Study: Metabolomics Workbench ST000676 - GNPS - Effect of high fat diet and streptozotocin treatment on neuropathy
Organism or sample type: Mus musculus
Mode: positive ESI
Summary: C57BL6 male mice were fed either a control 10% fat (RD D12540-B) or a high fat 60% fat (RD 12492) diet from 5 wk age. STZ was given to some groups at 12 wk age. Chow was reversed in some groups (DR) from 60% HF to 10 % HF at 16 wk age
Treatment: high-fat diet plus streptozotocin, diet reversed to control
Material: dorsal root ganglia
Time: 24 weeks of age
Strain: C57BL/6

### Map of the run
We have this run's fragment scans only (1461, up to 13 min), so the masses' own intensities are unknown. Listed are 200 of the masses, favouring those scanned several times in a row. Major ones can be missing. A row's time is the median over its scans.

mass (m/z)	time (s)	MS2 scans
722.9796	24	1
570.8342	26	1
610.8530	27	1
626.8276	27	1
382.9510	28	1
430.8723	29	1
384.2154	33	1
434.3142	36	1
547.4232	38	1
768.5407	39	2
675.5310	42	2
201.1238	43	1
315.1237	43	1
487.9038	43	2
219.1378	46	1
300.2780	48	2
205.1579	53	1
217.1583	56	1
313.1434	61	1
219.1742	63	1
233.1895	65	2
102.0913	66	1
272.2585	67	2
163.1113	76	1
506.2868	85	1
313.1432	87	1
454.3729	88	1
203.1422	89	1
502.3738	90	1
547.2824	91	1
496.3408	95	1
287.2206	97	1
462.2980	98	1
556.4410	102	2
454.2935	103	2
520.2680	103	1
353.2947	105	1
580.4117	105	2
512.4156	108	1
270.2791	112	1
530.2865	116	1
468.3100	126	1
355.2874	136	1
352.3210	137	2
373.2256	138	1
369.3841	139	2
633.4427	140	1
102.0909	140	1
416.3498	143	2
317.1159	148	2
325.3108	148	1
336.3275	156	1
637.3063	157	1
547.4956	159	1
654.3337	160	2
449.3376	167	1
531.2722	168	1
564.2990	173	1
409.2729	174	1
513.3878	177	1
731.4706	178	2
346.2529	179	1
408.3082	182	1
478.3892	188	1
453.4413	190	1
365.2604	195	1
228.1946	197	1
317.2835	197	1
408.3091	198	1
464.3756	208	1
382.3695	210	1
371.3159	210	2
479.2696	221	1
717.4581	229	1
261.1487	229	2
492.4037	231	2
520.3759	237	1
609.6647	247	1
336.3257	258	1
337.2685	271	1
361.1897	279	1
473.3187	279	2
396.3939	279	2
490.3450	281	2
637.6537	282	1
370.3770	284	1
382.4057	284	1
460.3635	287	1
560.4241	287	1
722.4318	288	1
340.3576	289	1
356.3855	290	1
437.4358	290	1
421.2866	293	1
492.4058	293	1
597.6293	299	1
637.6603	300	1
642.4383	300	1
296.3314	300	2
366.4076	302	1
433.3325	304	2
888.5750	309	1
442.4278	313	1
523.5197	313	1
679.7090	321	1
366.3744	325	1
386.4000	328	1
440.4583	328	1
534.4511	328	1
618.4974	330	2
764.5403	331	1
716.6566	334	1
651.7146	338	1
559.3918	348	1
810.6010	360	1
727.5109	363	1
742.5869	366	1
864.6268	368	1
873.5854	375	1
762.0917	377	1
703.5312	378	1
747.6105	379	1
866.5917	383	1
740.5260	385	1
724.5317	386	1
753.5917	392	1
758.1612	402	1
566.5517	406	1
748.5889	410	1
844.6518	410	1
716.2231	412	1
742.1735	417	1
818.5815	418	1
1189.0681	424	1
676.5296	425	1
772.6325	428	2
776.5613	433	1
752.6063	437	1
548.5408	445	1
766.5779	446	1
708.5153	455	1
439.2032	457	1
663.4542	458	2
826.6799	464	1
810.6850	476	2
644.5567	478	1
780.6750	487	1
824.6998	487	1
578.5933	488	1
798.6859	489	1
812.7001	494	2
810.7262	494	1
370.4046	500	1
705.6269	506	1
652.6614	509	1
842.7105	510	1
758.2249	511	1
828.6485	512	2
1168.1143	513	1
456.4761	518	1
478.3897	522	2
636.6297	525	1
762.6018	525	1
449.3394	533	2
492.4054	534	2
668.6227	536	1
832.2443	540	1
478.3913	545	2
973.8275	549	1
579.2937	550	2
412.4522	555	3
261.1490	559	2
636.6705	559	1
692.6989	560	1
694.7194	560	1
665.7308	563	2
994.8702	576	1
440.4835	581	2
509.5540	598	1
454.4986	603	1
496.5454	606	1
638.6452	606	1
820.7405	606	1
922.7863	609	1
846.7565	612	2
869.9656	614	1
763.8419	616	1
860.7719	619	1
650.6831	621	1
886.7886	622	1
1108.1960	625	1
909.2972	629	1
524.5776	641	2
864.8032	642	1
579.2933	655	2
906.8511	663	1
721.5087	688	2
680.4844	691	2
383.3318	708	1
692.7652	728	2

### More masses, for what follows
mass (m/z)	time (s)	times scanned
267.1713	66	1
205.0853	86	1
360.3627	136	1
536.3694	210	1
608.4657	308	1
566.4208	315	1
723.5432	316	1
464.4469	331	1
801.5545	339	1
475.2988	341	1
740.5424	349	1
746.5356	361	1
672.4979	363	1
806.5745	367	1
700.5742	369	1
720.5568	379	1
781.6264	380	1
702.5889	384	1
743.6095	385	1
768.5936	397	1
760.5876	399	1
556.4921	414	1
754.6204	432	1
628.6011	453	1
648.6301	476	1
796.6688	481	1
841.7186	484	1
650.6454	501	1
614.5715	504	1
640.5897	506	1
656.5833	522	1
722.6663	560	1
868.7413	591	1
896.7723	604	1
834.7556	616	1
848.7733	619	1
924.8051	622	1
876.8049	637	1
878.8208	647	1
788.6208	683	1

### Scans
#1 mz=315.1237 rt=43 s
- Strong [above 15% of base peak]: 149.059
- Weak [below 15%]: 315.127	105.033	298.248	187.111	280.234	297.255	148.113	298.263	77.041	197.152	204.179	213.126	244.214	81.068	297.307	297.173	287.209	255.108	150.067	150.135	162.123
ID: [M+H]+ of C18H18O5; best candidate, uncertain: Diethylene glycol dibenzoate, O=C(OCCOCCOC(=O)c1ccccc1)c1ccccc1. A better scan would help confirm this. Estimated probability 0.53.
Peak formulas, by exact mass:
- 105.033 = C7H5O+
- 149.059 = C9H9O2+
- 187.111 = C13H15O+
Candidates for C18H18O5 [M+H]+, with the chance of each:
- Diethylene glycol dibenzoate, O=C(OCCOCCOC(=O)c1ccccc1)c1ccccc1 (0.53)
- other (0.47)

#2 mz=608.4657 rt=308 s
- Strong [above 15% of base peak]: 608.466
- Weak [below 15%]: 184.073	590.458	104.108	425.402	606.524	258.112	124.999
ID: LPC 24:0, C32H66NO7P, [M+H]+; lysophosphatidylcholine by its class-specific fragments.
Peak formulas, by exact mass:
- 184.073 = C5H15NO4P+
- 608.466 = precursor

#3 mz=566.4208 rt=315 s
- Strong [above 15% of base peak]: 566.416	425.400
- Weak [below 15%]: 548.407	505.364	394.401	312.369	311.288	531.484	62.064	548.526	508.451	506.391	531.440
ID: Fragments are those of a lysophosphatidylethanolamine. Mass fits LPE 24:0, C29H60NO7P, as [M+H]+.
Peak formulas, by exact mass:
- 425.400 = C27H53O3+
- 505.364 = C27H54O6P+ (loss of C2H7NO)
- 548.407 = C29H59NO6P+ (loss of H2O)
- 566.416 = precursor

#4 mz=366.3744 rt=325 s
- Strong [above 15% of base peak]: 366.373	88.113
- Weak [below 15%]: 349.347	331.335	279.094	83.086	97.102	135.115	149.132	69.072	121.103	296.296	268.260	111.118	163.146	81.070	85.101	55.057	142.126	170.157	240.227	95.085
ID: Tentatively N-pentylnonadec-9-enamide, CCCCCCCCCC=CCCCCCCCC(=O)NCCCCC or a related isomer (C24H47NO, [M+H]+). Estimated probability 0.51.
Peak formulas, by exact mass:
- 88.113 = C5H14N+
- 331.335 = C24H43+ (loss of H2O + NH3)
- 349.347 = C24H45O+ (loss of NH3)
- 366.373 = precursor
Candidates for C24H47NO [M+H]+, with the chance of each:
- N-pentylnonadec-9-enamide, CCCCCCCCCC=CCCCCCCCC(=O)NCCCCC (0.15)
- other (0.85)

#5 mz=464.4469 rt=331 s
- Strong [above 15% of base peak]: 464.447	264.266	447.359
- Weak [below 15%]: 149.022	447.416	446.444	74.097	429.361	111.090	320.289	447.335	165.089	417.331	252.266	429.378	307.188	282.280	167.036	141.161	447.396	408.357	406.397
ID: Lipid: Cer 18:1;O2/12:0 (C30H59NO3, [M+H-H2O]+).
Peak formulas, by exact mass:
- 74.097 = C4H12N+
- 282.280 = C18H36NO+
- 464.447 = precursor

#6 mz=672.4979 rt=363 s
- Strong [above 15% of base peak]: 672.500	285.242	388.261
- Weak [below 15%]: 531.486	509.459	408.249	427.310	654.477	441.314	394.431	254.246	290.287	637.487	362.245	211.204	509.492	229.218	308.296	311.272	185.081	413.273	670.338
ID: Tentatively the lipid PE O-32:3 (C37H70NO7P, [M+H]+). Estimated probability 0.60.
Peak formulas, by exact mass:
- 254.246 = C16H32NO+
- 285.242 = C17H33O3+
- 388.261 = C20H39NO4P+
- 408.249 = C19H39NO6P+
- 441.314 = C25H46O4P+
- 672.500 = precursor

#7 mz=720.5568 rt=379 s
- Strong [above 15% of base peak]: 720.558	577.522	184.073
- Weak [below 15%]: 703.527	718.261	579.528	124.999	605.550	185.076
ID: [M+H]+ of PC 31:0, C39H78NO8P (rule-based lipid annotation).
Peak formulas, by exact mass:
- 184.073 = C5H15NO4P+
- 577.522 = C37H69O4+
- 703.527 = C39H76O8P+ (loss of NH3)
- 720.558 = precursor

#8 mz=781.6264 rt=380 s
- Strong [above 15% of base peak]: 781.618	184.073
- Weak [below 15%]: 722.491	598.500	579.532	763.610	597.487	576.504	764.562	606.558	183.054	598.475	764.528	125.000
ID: Probably SM 40:4;O2, C45H85N2O6P, as [M+H]+. Estimated probability 0.75.
Peak formulas, by exact mass:
- 184.073 = C5H15NO4P+
- 763.610 = C45H84N2O5P+ (loss of H2O)
- 781.618 = precursor

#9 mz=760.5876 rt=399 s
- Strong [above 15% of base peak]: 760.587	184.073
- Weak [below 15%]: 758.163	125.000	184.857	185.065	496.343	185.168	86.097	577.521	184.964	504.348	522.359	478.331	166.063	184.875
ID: Level 3: PC 34:1 | C42H82NO8P | [M+H]+.
Peak formulas, by exact mass:
- 86.097 = C5H12N+
- 125.000 = C2H6O4P+
- 184.073 = C5H15NO4P+
- 760.587 = precursor

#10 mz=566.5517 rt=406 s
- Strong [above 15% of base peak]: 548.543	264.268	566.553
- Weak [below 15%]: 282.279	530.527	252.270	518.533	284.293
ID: Level 3: Cer 18:1;O2/18:0 | C36H71NO3 | [M+H]+. Double-bond positions are not determined.
Peak formulas, by exact mass:
- 264.268 = C18H34N+
- 282.279 = C18H36NO+
- 530.527 = C36H68NO+ (loss of 2 H2O)
- 566.553 = precursor

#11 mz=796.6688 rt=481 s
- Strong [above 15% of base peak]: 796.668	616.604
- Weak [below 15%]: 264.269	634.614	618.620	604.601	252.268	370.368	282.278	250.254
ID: The fragments point to hexosylceramide: HexCer 18:1;O2/23:1, C47H89NO8, [M+H]+.
Peak formulas, by exact mass:
- 252.268 = C17H34N+
- 264.269 = C18H34N+
- 370.368 = C23H48NO2+
- 604.601 = C40H78NO2+
- 616.604 = C41H78NO2+
- 618.620 = C41H80NO2+
- 634.614 = C41H80NO3+
- 796.668 = precursor

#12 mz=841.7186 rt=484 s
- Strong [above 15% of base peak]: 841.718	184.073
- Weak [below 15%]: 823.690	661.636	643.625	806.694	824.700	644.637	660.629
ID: Lipid: SM 44:2;O2 (C49H97N2O6P, [M+H]+).
Peak formulas, by exact mass:
- 184.073 = C5H15NO4P+
- 841.718 = precursor

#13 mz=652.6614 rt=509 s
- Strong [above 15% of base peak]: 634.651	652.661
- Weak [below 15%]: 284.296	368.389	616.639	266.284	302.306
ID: Cer 42:0;O2, C42H85NO3, [M+H]+ (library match). (ceramide).
Peak formulas, by exact mass:
- 266.284 = C18H36N+
- 284.296 = C18H38NO+
- 302.306 = C18H40NO2+
- 368.389 = C24H50NO+
- 616.639 = C42H82NO+ (loss of 2 H2O)
- 634.651 = C42H84NO2+ (loss of H2O)
- 652.661 = precursor

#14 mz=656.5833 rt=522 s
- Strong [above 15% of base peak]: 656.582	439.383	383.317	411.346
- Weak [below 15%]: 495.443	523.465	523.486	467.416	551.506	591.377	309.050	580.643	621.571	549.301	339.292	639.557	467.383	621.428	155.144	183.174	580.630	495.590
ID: [M+NH4]+ of TG 36:0, C39H74O6 (rule-based lipid annotation). Only the total of carbons and double bonds is known.
Peak formulas, by exact mass:
- 383.317 = C23H43O4+
- 411.346 = C25H47O4+
- 495.443 = C31H59O4+
- 523.486 = C37H63O+
- 656.582 = precursor

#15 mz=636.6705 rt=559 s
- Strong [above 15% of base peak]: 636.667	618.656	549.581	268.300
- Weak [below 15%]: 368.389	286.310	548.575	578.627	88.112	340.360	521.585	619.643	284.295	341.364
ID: Tentatively N-[(2S,3R)-3-hydroxyoctadecan-2-yl]tetracosanamide, CCCCCCCCCCCCCCCCCCCCCCCC(=O)NC(C)C(O)CCCCCCCCCCCCCCC or a related isomer (C42H85NO2, [M+H]+). Estimated probability 0.50.
Peak formulas, by exact mass:
- 88.112 = C5H14N+
- 268.300 = C18H38N+
- 286.310 = C18H40NO+
- 368.389 = C24H50NO+
- 548.575 = C37H74NO+ (loss of C5H12O)
- 618.656 = C42H84NO+ (loss of H2O)
- 636.667 = precursor

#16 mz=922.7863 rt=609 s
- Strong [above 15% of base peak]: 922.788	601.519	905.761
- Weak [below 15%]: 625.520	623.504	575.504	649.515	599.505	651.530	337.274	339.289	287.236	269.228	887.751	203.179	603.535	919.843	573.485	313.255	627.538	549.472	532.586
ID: Lipid: TG 56:7 (C59H100O6, [M+NH4]+). Sum composition; the individual chains are not resolved.
Peak formulas, by exact mass:
- 269.228 = C20H29+
- 287.236 = C20H31O+
- 337.274 = C21H37O3+
- 339.289 = C21H39O3+
- 575.504 = C37H67O4+
- 599.505 = C39H67O4+
- 601.519 = C39H69O4+
- 623.504 = C41H67O4+
- 625.520 = C41H69O4+
- 649.515 = C43H69O4+
- 651.530 = C43H71O4+
- 905.761 = C59H101O6+ (loss of NH3)
- 922.788 = precursor

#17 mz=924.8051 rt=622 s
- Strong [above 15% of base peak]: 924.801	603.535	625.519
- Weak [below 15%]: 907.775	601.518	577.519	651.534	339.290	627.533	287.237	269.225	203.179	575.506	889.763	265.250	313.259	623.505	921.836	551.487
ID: Level 3: TG 56:6 | C59H102O6 | [M+NH4]+.
Peak formulas, by exact mass:
- 269.225 = C20H29+
- 287.237 = C20H31O+
- 339.290 = C21H39O3+
- 577.519 = C37H69O4+
- 601.518 = C39H69O4+
- 603.535 = C39H71O4+
- 625.519 = C41H69O4+
- 627.533 = C41H71O4+
- 651.534 = C43H71O4+
- 907.775 = C59H103O6+ (loss of NH3)
- 924.801 = precursor

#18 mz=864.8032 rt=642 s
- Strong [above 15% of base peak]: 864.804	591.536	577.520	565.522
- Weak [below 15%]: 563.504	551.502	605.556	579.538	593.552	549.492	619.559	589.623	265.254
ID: Lipid: TG 51:1 (C54H102O6, [M+NH4]+). Only the total of carbons and double bonds is known.
Peak formulas, by exact mass:
- 551.502 = C35H67O4+
- 563.504 = C36H67O4+
- 577.520 = C37H69O4+
- 591.536 = C38H71O4+
- 593.552 = C38H73O4+
- 864.804 = precursor

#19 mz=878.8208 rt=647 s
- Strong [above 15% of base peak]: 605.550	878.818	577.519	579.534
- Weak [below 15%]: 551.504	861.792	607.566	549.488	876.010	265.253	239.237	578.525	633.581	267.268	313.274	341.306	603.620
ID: triacylglycerol; TG 52:1; C55H104O6; [M+NH4]+.
Peak formulas, by exact mass:
- 551.504 = C35H67O4+
- 577.519 = C37H69O4+
- 579.534 = C37H71O4+
- 605.550 = C39H73O4+
- 607.566 = C39H75O4+
- 861.792 = C55H105O6+ (loss of NH3)
- 878.818 = precursor

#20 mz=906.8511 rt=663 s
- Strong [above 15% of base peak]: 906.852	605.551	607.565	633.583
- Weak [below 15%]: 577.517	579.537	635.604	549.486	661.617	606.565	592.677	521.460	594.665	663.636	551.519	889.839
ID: Level 3: TG 54:1 | C57H108O6 | [M+NH4]+.
Peak formulas, by exact mass:
- 549.486 = C35H65O4+
- 577.517 = C37H69O4+
- 579.537 = C37H71O4+
- 605.551 = C39H73O4+
- 607.565 = C39H75O4+
- 633.583 = C41H77O4+
- 906.852 = precursor

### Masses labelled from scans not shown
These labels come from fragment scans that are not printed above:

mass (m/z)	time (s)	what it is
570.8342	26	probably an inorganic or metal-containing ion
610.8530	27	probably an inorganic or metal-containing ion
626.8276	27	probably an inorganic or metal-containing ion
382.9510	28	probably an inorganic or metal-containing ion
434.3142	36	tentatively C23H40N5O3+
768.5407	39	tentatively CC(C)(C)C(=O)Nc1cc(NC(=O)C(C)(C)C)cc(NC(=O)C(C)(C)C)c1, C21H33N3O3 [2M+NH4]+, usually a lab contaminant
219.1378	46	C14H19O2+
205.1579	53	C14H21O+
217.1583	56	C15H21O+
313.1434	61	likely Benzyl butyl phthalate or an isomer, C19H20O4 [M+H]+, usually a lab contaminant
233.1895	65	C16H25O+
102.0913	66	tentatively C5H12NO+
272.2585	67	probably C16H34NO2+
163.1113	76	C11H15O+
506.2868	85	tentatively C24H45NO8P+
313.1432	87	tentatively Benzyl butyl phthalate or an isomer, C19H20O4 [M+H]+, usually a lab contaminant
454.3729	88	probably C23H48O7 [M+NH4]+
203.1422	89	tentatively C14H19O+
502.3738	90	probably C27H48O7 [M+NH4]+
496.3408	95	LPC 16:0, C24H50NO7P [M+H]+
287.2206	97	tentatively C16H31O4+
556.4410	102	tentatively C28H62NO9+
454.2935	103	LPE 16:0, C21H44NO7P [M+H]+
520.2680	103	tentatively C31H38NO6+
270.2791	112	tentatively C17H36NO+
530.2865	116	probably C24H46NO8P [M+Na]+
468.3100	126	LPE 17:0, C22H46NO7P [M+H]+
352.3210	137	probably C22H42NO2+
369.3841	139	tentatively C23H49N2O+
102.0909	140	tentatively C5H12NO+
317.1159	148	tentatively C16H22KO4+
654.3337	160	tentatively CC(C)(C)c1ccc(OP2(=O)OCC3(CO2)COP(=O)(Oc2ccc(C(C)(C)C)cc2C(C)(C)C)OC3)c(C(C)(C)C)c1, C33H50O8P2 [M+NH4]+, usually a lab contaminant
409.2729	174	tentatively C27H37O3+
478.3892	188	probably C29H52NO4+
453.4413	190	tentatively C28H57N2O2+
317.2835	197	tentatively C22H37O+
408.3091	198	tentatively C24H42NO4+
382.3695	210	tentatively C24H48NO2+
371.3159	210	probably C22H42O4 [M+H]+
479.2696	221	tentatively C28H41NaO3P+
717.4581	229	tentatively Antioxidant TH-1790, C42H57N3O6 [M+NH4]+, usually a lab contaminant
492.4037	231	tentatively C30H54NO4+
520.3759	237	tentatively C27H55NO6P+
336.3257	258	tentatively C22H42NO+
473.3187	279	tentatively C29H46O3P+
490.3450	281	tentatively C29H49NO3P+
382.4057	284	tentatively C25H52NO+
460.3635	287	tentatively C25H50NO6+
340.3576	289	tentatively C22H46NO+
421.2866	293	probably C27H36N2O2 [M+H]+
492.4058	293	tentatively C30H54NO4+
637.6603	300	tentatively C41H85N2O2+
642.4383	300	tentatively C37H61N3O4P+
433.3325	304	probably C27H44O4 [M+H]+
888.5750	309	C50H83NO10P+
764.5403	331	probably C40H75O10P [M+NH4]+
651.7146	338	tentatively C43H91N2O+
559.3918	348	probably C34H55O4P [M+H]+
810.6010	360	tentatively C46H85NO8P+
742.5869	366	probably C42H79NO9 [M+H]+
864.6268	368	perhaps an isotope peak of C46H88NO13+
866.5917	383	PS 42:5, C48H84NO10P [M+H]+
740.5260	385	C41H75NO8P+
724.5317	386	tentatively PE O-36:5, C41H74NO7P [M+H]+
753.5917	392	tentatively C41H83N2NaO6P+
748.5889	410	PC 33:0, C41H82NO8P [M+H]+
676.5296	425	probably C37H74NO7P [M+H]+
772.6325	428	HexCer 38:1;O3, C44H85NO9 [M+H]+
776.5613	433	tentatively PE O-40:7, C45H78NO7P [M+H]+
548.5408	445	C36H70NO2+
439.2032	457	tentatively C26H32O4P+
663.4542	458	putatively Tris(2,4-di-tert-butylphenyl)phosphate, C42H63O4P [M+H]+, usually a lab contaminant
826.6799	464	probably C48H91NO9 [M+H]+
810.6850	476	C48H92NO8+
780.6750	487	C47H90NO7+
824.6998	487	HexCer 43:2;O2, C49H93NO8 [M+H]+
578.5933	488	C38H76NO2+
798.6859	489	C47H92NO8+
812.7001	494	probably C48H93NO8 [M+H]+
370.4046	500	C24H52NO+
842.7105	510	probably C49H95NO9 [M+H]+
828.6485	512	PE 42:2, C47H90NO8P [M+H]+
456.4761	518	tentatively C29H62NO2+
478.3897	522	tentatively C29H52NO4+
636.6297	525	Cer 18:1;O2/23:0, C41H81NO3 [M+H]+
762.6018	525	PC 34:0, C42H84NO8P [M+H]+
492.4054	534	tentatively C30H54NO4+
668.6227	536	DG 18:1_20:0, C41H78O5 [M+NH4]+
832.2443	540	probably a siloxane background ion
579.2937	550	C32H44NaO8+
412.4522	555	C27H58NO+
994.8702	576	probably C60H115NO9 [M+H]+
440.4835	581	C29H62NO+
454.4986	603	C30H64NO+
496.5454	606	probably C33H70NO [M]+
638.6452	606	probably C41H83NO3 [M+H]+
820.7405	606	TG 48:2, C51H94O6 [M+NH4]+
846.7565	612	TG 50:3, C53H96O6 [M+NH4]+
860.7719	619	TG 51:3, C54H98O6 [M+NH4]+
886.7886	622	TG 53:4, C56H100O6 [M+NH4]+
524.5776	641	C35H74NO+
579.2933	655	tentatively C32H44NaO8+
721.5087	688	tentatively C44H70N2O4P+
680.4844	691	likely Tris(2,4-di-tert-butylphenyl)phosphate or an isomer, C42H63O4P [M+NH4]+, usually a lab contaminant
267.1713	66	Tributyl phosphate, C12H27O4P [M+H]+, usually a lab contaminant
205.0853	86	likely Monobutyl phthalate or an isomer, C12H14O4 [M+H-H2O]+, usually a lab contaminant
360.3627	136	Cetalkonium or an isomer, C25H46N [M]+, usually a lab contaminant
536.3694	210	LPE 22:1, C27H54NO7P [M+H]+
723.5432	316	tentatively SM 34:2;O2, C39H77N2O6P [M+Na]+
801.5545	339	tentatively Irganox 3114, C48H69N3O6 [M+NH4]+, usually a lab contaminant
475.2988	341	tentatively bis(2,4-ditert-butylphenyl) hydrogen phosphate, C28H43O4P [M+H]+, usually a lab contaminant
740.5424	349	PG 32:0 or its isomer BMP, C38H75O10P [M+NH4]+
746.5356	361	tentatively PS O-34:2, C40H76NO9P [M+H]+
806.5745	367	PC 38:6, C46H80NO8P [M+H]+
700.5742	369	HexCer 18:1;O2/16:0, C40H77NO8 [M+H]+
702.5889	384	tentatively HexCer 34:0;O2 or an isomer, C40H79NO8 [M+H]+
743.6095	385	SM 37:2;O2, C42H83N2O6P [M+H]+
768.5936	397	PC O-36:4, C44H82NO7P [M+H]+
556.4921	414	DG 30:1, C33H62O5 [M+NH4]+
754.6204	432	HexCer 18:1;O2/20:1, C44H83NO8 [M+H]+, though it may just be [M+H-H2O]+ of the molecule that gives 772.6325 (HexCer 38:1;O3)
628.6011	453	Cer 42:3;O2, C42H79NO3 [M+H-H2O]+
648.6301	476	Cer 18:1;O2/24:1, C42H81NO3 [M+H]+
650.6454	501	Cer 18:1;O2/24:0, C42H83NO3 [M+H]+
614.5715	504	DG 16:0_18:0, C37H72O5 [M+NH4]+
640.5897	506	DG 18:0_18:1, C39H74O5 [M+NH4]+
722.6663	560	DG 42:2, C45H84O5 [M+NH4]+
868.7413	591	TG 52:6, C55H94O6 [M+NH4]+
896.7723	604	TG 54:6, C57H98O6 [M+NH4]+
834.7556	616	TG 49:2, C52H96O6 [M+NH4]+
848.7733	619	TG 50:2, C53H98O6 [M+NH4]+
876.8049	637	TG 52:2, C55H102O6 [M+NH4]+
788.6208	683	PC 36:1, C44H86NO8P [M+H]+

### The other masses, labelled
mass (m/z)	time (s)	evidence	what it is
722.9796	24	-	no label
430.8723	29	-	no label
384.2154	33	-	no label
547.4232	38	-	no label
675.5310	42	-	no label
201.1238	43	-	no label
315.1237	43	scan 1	tentatively Diethylene glycol dibenzoate, C18H18O5 [M+H]+, usually a lab contaminant
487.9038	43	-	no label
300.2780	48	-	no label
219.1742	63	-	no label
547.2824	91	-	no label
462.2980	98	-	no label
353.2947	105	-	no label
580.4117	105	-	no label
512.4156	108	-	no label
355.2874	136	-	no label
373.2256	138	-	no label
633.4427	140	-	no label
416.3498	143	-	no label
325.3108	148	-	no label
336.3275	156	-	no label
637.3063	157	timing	probably [M+H]+ of the molecule that gives 654.3337 (C33H50O8P2), usually a lab contaminant
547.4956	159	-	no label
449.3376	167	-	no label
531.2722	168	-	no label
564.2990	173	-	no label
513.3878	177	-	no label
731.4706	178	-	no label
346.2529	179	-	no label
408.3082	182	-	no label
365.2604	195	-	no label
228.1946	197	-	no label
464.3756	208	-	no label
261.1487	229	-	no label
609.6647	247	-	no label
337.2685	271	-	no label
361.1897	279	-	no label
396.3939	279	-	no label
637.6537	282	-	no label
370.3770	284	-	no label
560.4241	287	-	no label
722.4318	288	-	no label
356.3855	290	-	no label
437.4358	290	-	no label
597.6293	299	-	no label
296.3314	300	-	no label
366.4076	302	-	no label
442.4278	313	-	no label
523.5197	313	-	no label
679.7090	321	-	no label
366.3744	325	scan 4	tentatively N-pentylnonadec-9-enamide or an isomer, C24H47NO [M+H]+
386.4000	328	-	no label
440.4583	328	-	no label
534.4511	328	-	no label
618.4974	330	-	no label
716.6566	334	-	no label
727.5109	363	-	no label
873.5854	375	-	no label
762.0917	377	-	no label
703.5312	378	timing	probably [M+H-NH3]+ of the molecule that gives 720.5568 (PC 31:0)
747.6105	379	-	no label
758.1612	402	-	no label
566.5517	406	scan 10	Cer 18:1;O2/18:0, C36H71NO3 [M+H]+
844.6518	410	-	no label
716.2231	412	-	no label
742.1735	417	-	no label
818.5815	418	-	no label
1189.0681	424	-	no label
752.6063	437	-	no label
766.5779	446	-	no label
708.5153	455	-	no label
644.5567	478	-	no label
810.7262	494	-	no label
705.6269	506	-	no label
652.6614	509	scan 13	putatively Cer 42:0;O2, C42H85NO3 [M+H]+
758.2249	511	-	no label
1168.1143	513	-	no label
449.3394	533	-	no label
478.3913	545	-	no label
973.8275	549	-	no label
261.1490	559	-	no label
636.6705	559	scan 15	tentatively N-[(2S,3R)-3-hydroxyoctadecan-2-yl]tetracosanamide or an isomer, C42H85NO2 [M+H]+
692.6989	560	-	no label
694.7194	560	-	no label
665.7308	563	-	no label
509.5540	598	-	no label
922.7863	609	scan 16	TG 56:7, C59H100O6 [M+NH4]+
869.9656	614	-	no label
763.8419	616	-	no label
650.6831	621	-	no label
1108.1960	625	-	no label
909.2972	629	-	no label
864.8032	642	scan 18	TG 51:1, C54H102O6 [M+NH4]+
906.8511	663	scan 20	TG 54:1, C57H108O6 [M+NH4]+
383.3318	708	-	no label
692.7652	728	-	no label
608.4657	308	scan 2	LPC 24:0, C32H66NO7P [M+H]+
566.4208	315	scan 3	LPE 24:0, C29H60NO7P [M+H]+
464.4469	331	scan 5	Cer 18:1;O2/12:0, C30H59NO3 [M+H-H2O]+
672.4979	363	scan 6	tentatively PE O-32:3, C37H70NO7P [M+H]+
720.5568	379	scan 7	PC 31:0, C39H78NO8P [M+H]+
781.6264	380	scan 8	likely SM 40:4;O2, C45H85N2O6P [M+H]+
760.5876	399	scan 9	PC 34:1, C42H82NO8P [M+H]+
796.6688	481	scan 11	HexCer 18:1;O2/23:1, C47H89NO8 [M+H]+
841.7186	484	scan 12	SM 44:2;O2, C49H97N2O6P [M+H]+
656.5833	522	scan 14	TG 36:0, C39H74O6 [M+NH4]+
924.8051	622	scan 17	TG 56:6, C59H102O6 [M+NH4]+
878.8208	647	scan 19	TG 52:1, C55H104O6 [M+NH4]+

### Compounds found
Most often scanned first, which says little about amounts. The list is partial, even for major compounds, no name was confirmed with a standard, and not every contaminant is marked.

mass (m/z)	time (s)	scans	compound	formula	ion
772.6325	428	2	HexCer 38:1;O3	C44H85NO9	[M+H]+
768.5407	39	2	tentatively CC(C)(C)C(=O)Nc1cc(NC(=O)C(C)(C)C)cc(NC(=O)C(C)(C)C)c1, usually a lab contaminant	C21H33N3O3	[2M+NH4]+
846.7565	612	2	TG 50:3	C53H96O6	[M+NH4]+
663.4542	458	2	putatively Tris(2,4-di-tert-butylphenyl)phosphate, usually a lab contaminant	C42H63O4P	[M+H]+
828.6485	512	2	PE 42:2	C47H90NO8P	[M+H]+
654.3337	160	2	tentatively CC(C)(C)c1ccc(OP2(=O)OCC3(CO2)COP(=O)(Oc2ccc(C(C)(C)C)cc2C(C)(C)C)OC3)c(C(C)(C)C)c1, usually a lab contaminant	C33H50O8P2	[M+NH4]+
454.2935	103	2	LPE 16:0	C21H44NO7P	[M+H]+
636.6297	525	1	Cer 18:1;O2/23:0	C41H81NO3	[M+H]+
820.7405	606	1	TG 48:2	C51H94O6	[M+NH4]+
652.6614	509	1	putatively Cer 42:0;O2	C42H85NO3	[M+H]+
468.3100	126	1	LPE 17:0	C22H46NO7P	[M+H]+
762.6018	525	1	PC 34:0	C42H84NO8P	[M+H]+
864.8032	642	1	TG 51:1	C54H102O6	[M+NH4]+
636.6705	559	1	tentatively N-[(2S,3R)-3-hydroxyoctadecan-2-yl]tetracosanamide or an isomer	C42H85NO2	[M+H]+
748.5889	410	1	PC 33:0	C41H82NO8P	[M+H]+
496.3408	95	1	LPC 16:0	C24H50NO7P	[M+H]+
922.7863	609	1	TG 56:7	C59H100O6	[M+NH4]+
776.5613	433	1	tentatively PE O-40:7	C45H78NO7P	[M+H]+
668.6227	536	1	DG 18:1_20:0	C41H78O5	[M+NH4]+
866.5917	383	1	PS 42:5	C48H84NO10P	[M+H]+
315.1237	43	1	tentatively Diethylene glycol dibenzoate, usually a lab contaminant	C18H18O5	[M+H]+
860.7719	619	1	TG 51:3	C54H98O6	[M+NH4]+
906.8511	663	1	TG 54:1	C57H108O6	[M+NH4]+
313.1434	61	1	likely Benzyl butyl phthalate or an isomer, usually a lab contaminant	C19H20O4	[M+H]+
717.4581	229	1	tentatively Antioxidant TH-1790, usually a lab contaminant	C42H57N3O6	[M+NH4]+
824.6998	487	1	HexCer 43:2;O2	C49H93NO8	[M+H]+
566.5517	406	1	Cer 18:1;O2/18:0	C36H71NO3	[M+H]+
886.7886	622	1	TG 53:4	C56H100O6	[M+NH4]+
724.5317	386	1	tentatively PE O-36:5	C41H74NO7P	[M+H]+
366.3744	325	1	tentatively N-pentylnonadec-9-enamide or an isomer	C24H47NO	[M+H]+
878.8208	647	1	TG 52:1	C55H104O6	[M+NH4]+
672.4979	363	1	tentatively PE O-32:3	C37H70NO7P	[M+H]+
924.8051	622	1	TG 56:6	C59H102O6	[M+NH4]+
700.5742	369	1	HexCer 18:1;O2/16:0	C40H77NO8	[M+H]+
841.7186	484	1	SM 44:2;O2	C49H97N2O6P	[M+H]+
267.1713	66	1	Tributyl phosphate, usually a lab contaminant	C12H27O4P	[M+H]+
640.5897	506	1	DG 18:0_18:1	C39H74O5	[M+NH4]+
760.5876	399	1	PC 34:1	C42H82NO8P	[M+H]+
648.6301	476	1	Cer 18:1;O2/24:1	C42H81NO3	[M+H]+
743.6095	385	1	SM 37:2;O2	C42H83N2O6P	[M+H]+
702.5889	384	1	tentatively HexCer 34:0;O2 or an isomer	C40H79NO8	[M+H]+
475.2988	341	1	tentatively bis(2,4-ditert-butylphenyl) hydrogen phosphate, usually a lab contaminant	C28H43O4P	[M+H]+
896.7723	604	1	TG 54:6	C57H98O6	[M+NH4]+
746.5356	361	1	tentatively PS O-34:2	C40H76NO9P	[M+H]+
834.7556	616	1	TG 49:2	C52H96O6	[M+NH4]+
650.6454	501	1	Cer 18:1;O2/24:0	C42H83NO3	[M+H]+
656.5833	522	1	TG 36:0	C39H74O6	[M+NH4]+
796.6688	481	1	HexCer 18:1;O2/23:1	C47H89NO8	[M+H]+
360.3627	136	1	Cetalkonium or an isomer, usually a lab contaminant	C25H46N	[M]+
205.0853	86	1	likely Monobutyl phthalate or an isomer, usually a lab contaminant	C12H14O4	[M+H-H2O]+
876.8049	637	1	TG 52:2	C55H102O6	[M+NH4]+
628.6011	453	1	Cer 42:3;O2	C42H79NO3	[M+H-H2O]+
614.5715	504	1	DG 16:0_18:0	C37H72O5	[M+NH4]+
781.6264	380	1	likely SM 40:4;O2	C45H85N2O6P	[M+H]+
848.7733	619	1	TG 50:2	C53H98O6	[M+NH4]+
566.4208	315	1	LPE 24:0	C29H60NO7P	[M+H]+
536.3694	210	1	LPE 22:1	C27H54NO7P	[M+H]+
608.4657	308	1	LPC 24:0	C32H66NO7P	[M+H]+
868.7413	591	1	TG 52:6	C55H94O6	[M+NH4]+
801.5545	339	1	tentatively Irganox 3114, usually a lab contaminant	C48H69N3O6	[M+NH4]+
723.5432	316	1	tentatively SM 34:2;O2	C39H77N2O6P	[M+Na]+
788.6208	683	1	PC 36:1	C44H86NO8P	[M+H]+
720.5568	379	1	PC 31:0	C39H78NO8P	[M+H]+
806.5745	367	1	PC 38:6	C46H80NO8P	[M+H]+
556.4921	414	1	DG 30:1	C33H62O5	[M+NH4]+
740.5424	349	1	PG 32:0 or its isomer BMP	C38H75O10P	[M+NH4]+
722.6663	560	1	DG 42:2	C45H84O5	[M+NH4]+
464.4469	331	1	Cer 18:1;O2/12:0	C30H59NO3	[M+H-H2O]+
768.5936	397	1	PC O-36:4	C44H82NO7P	[M+H]+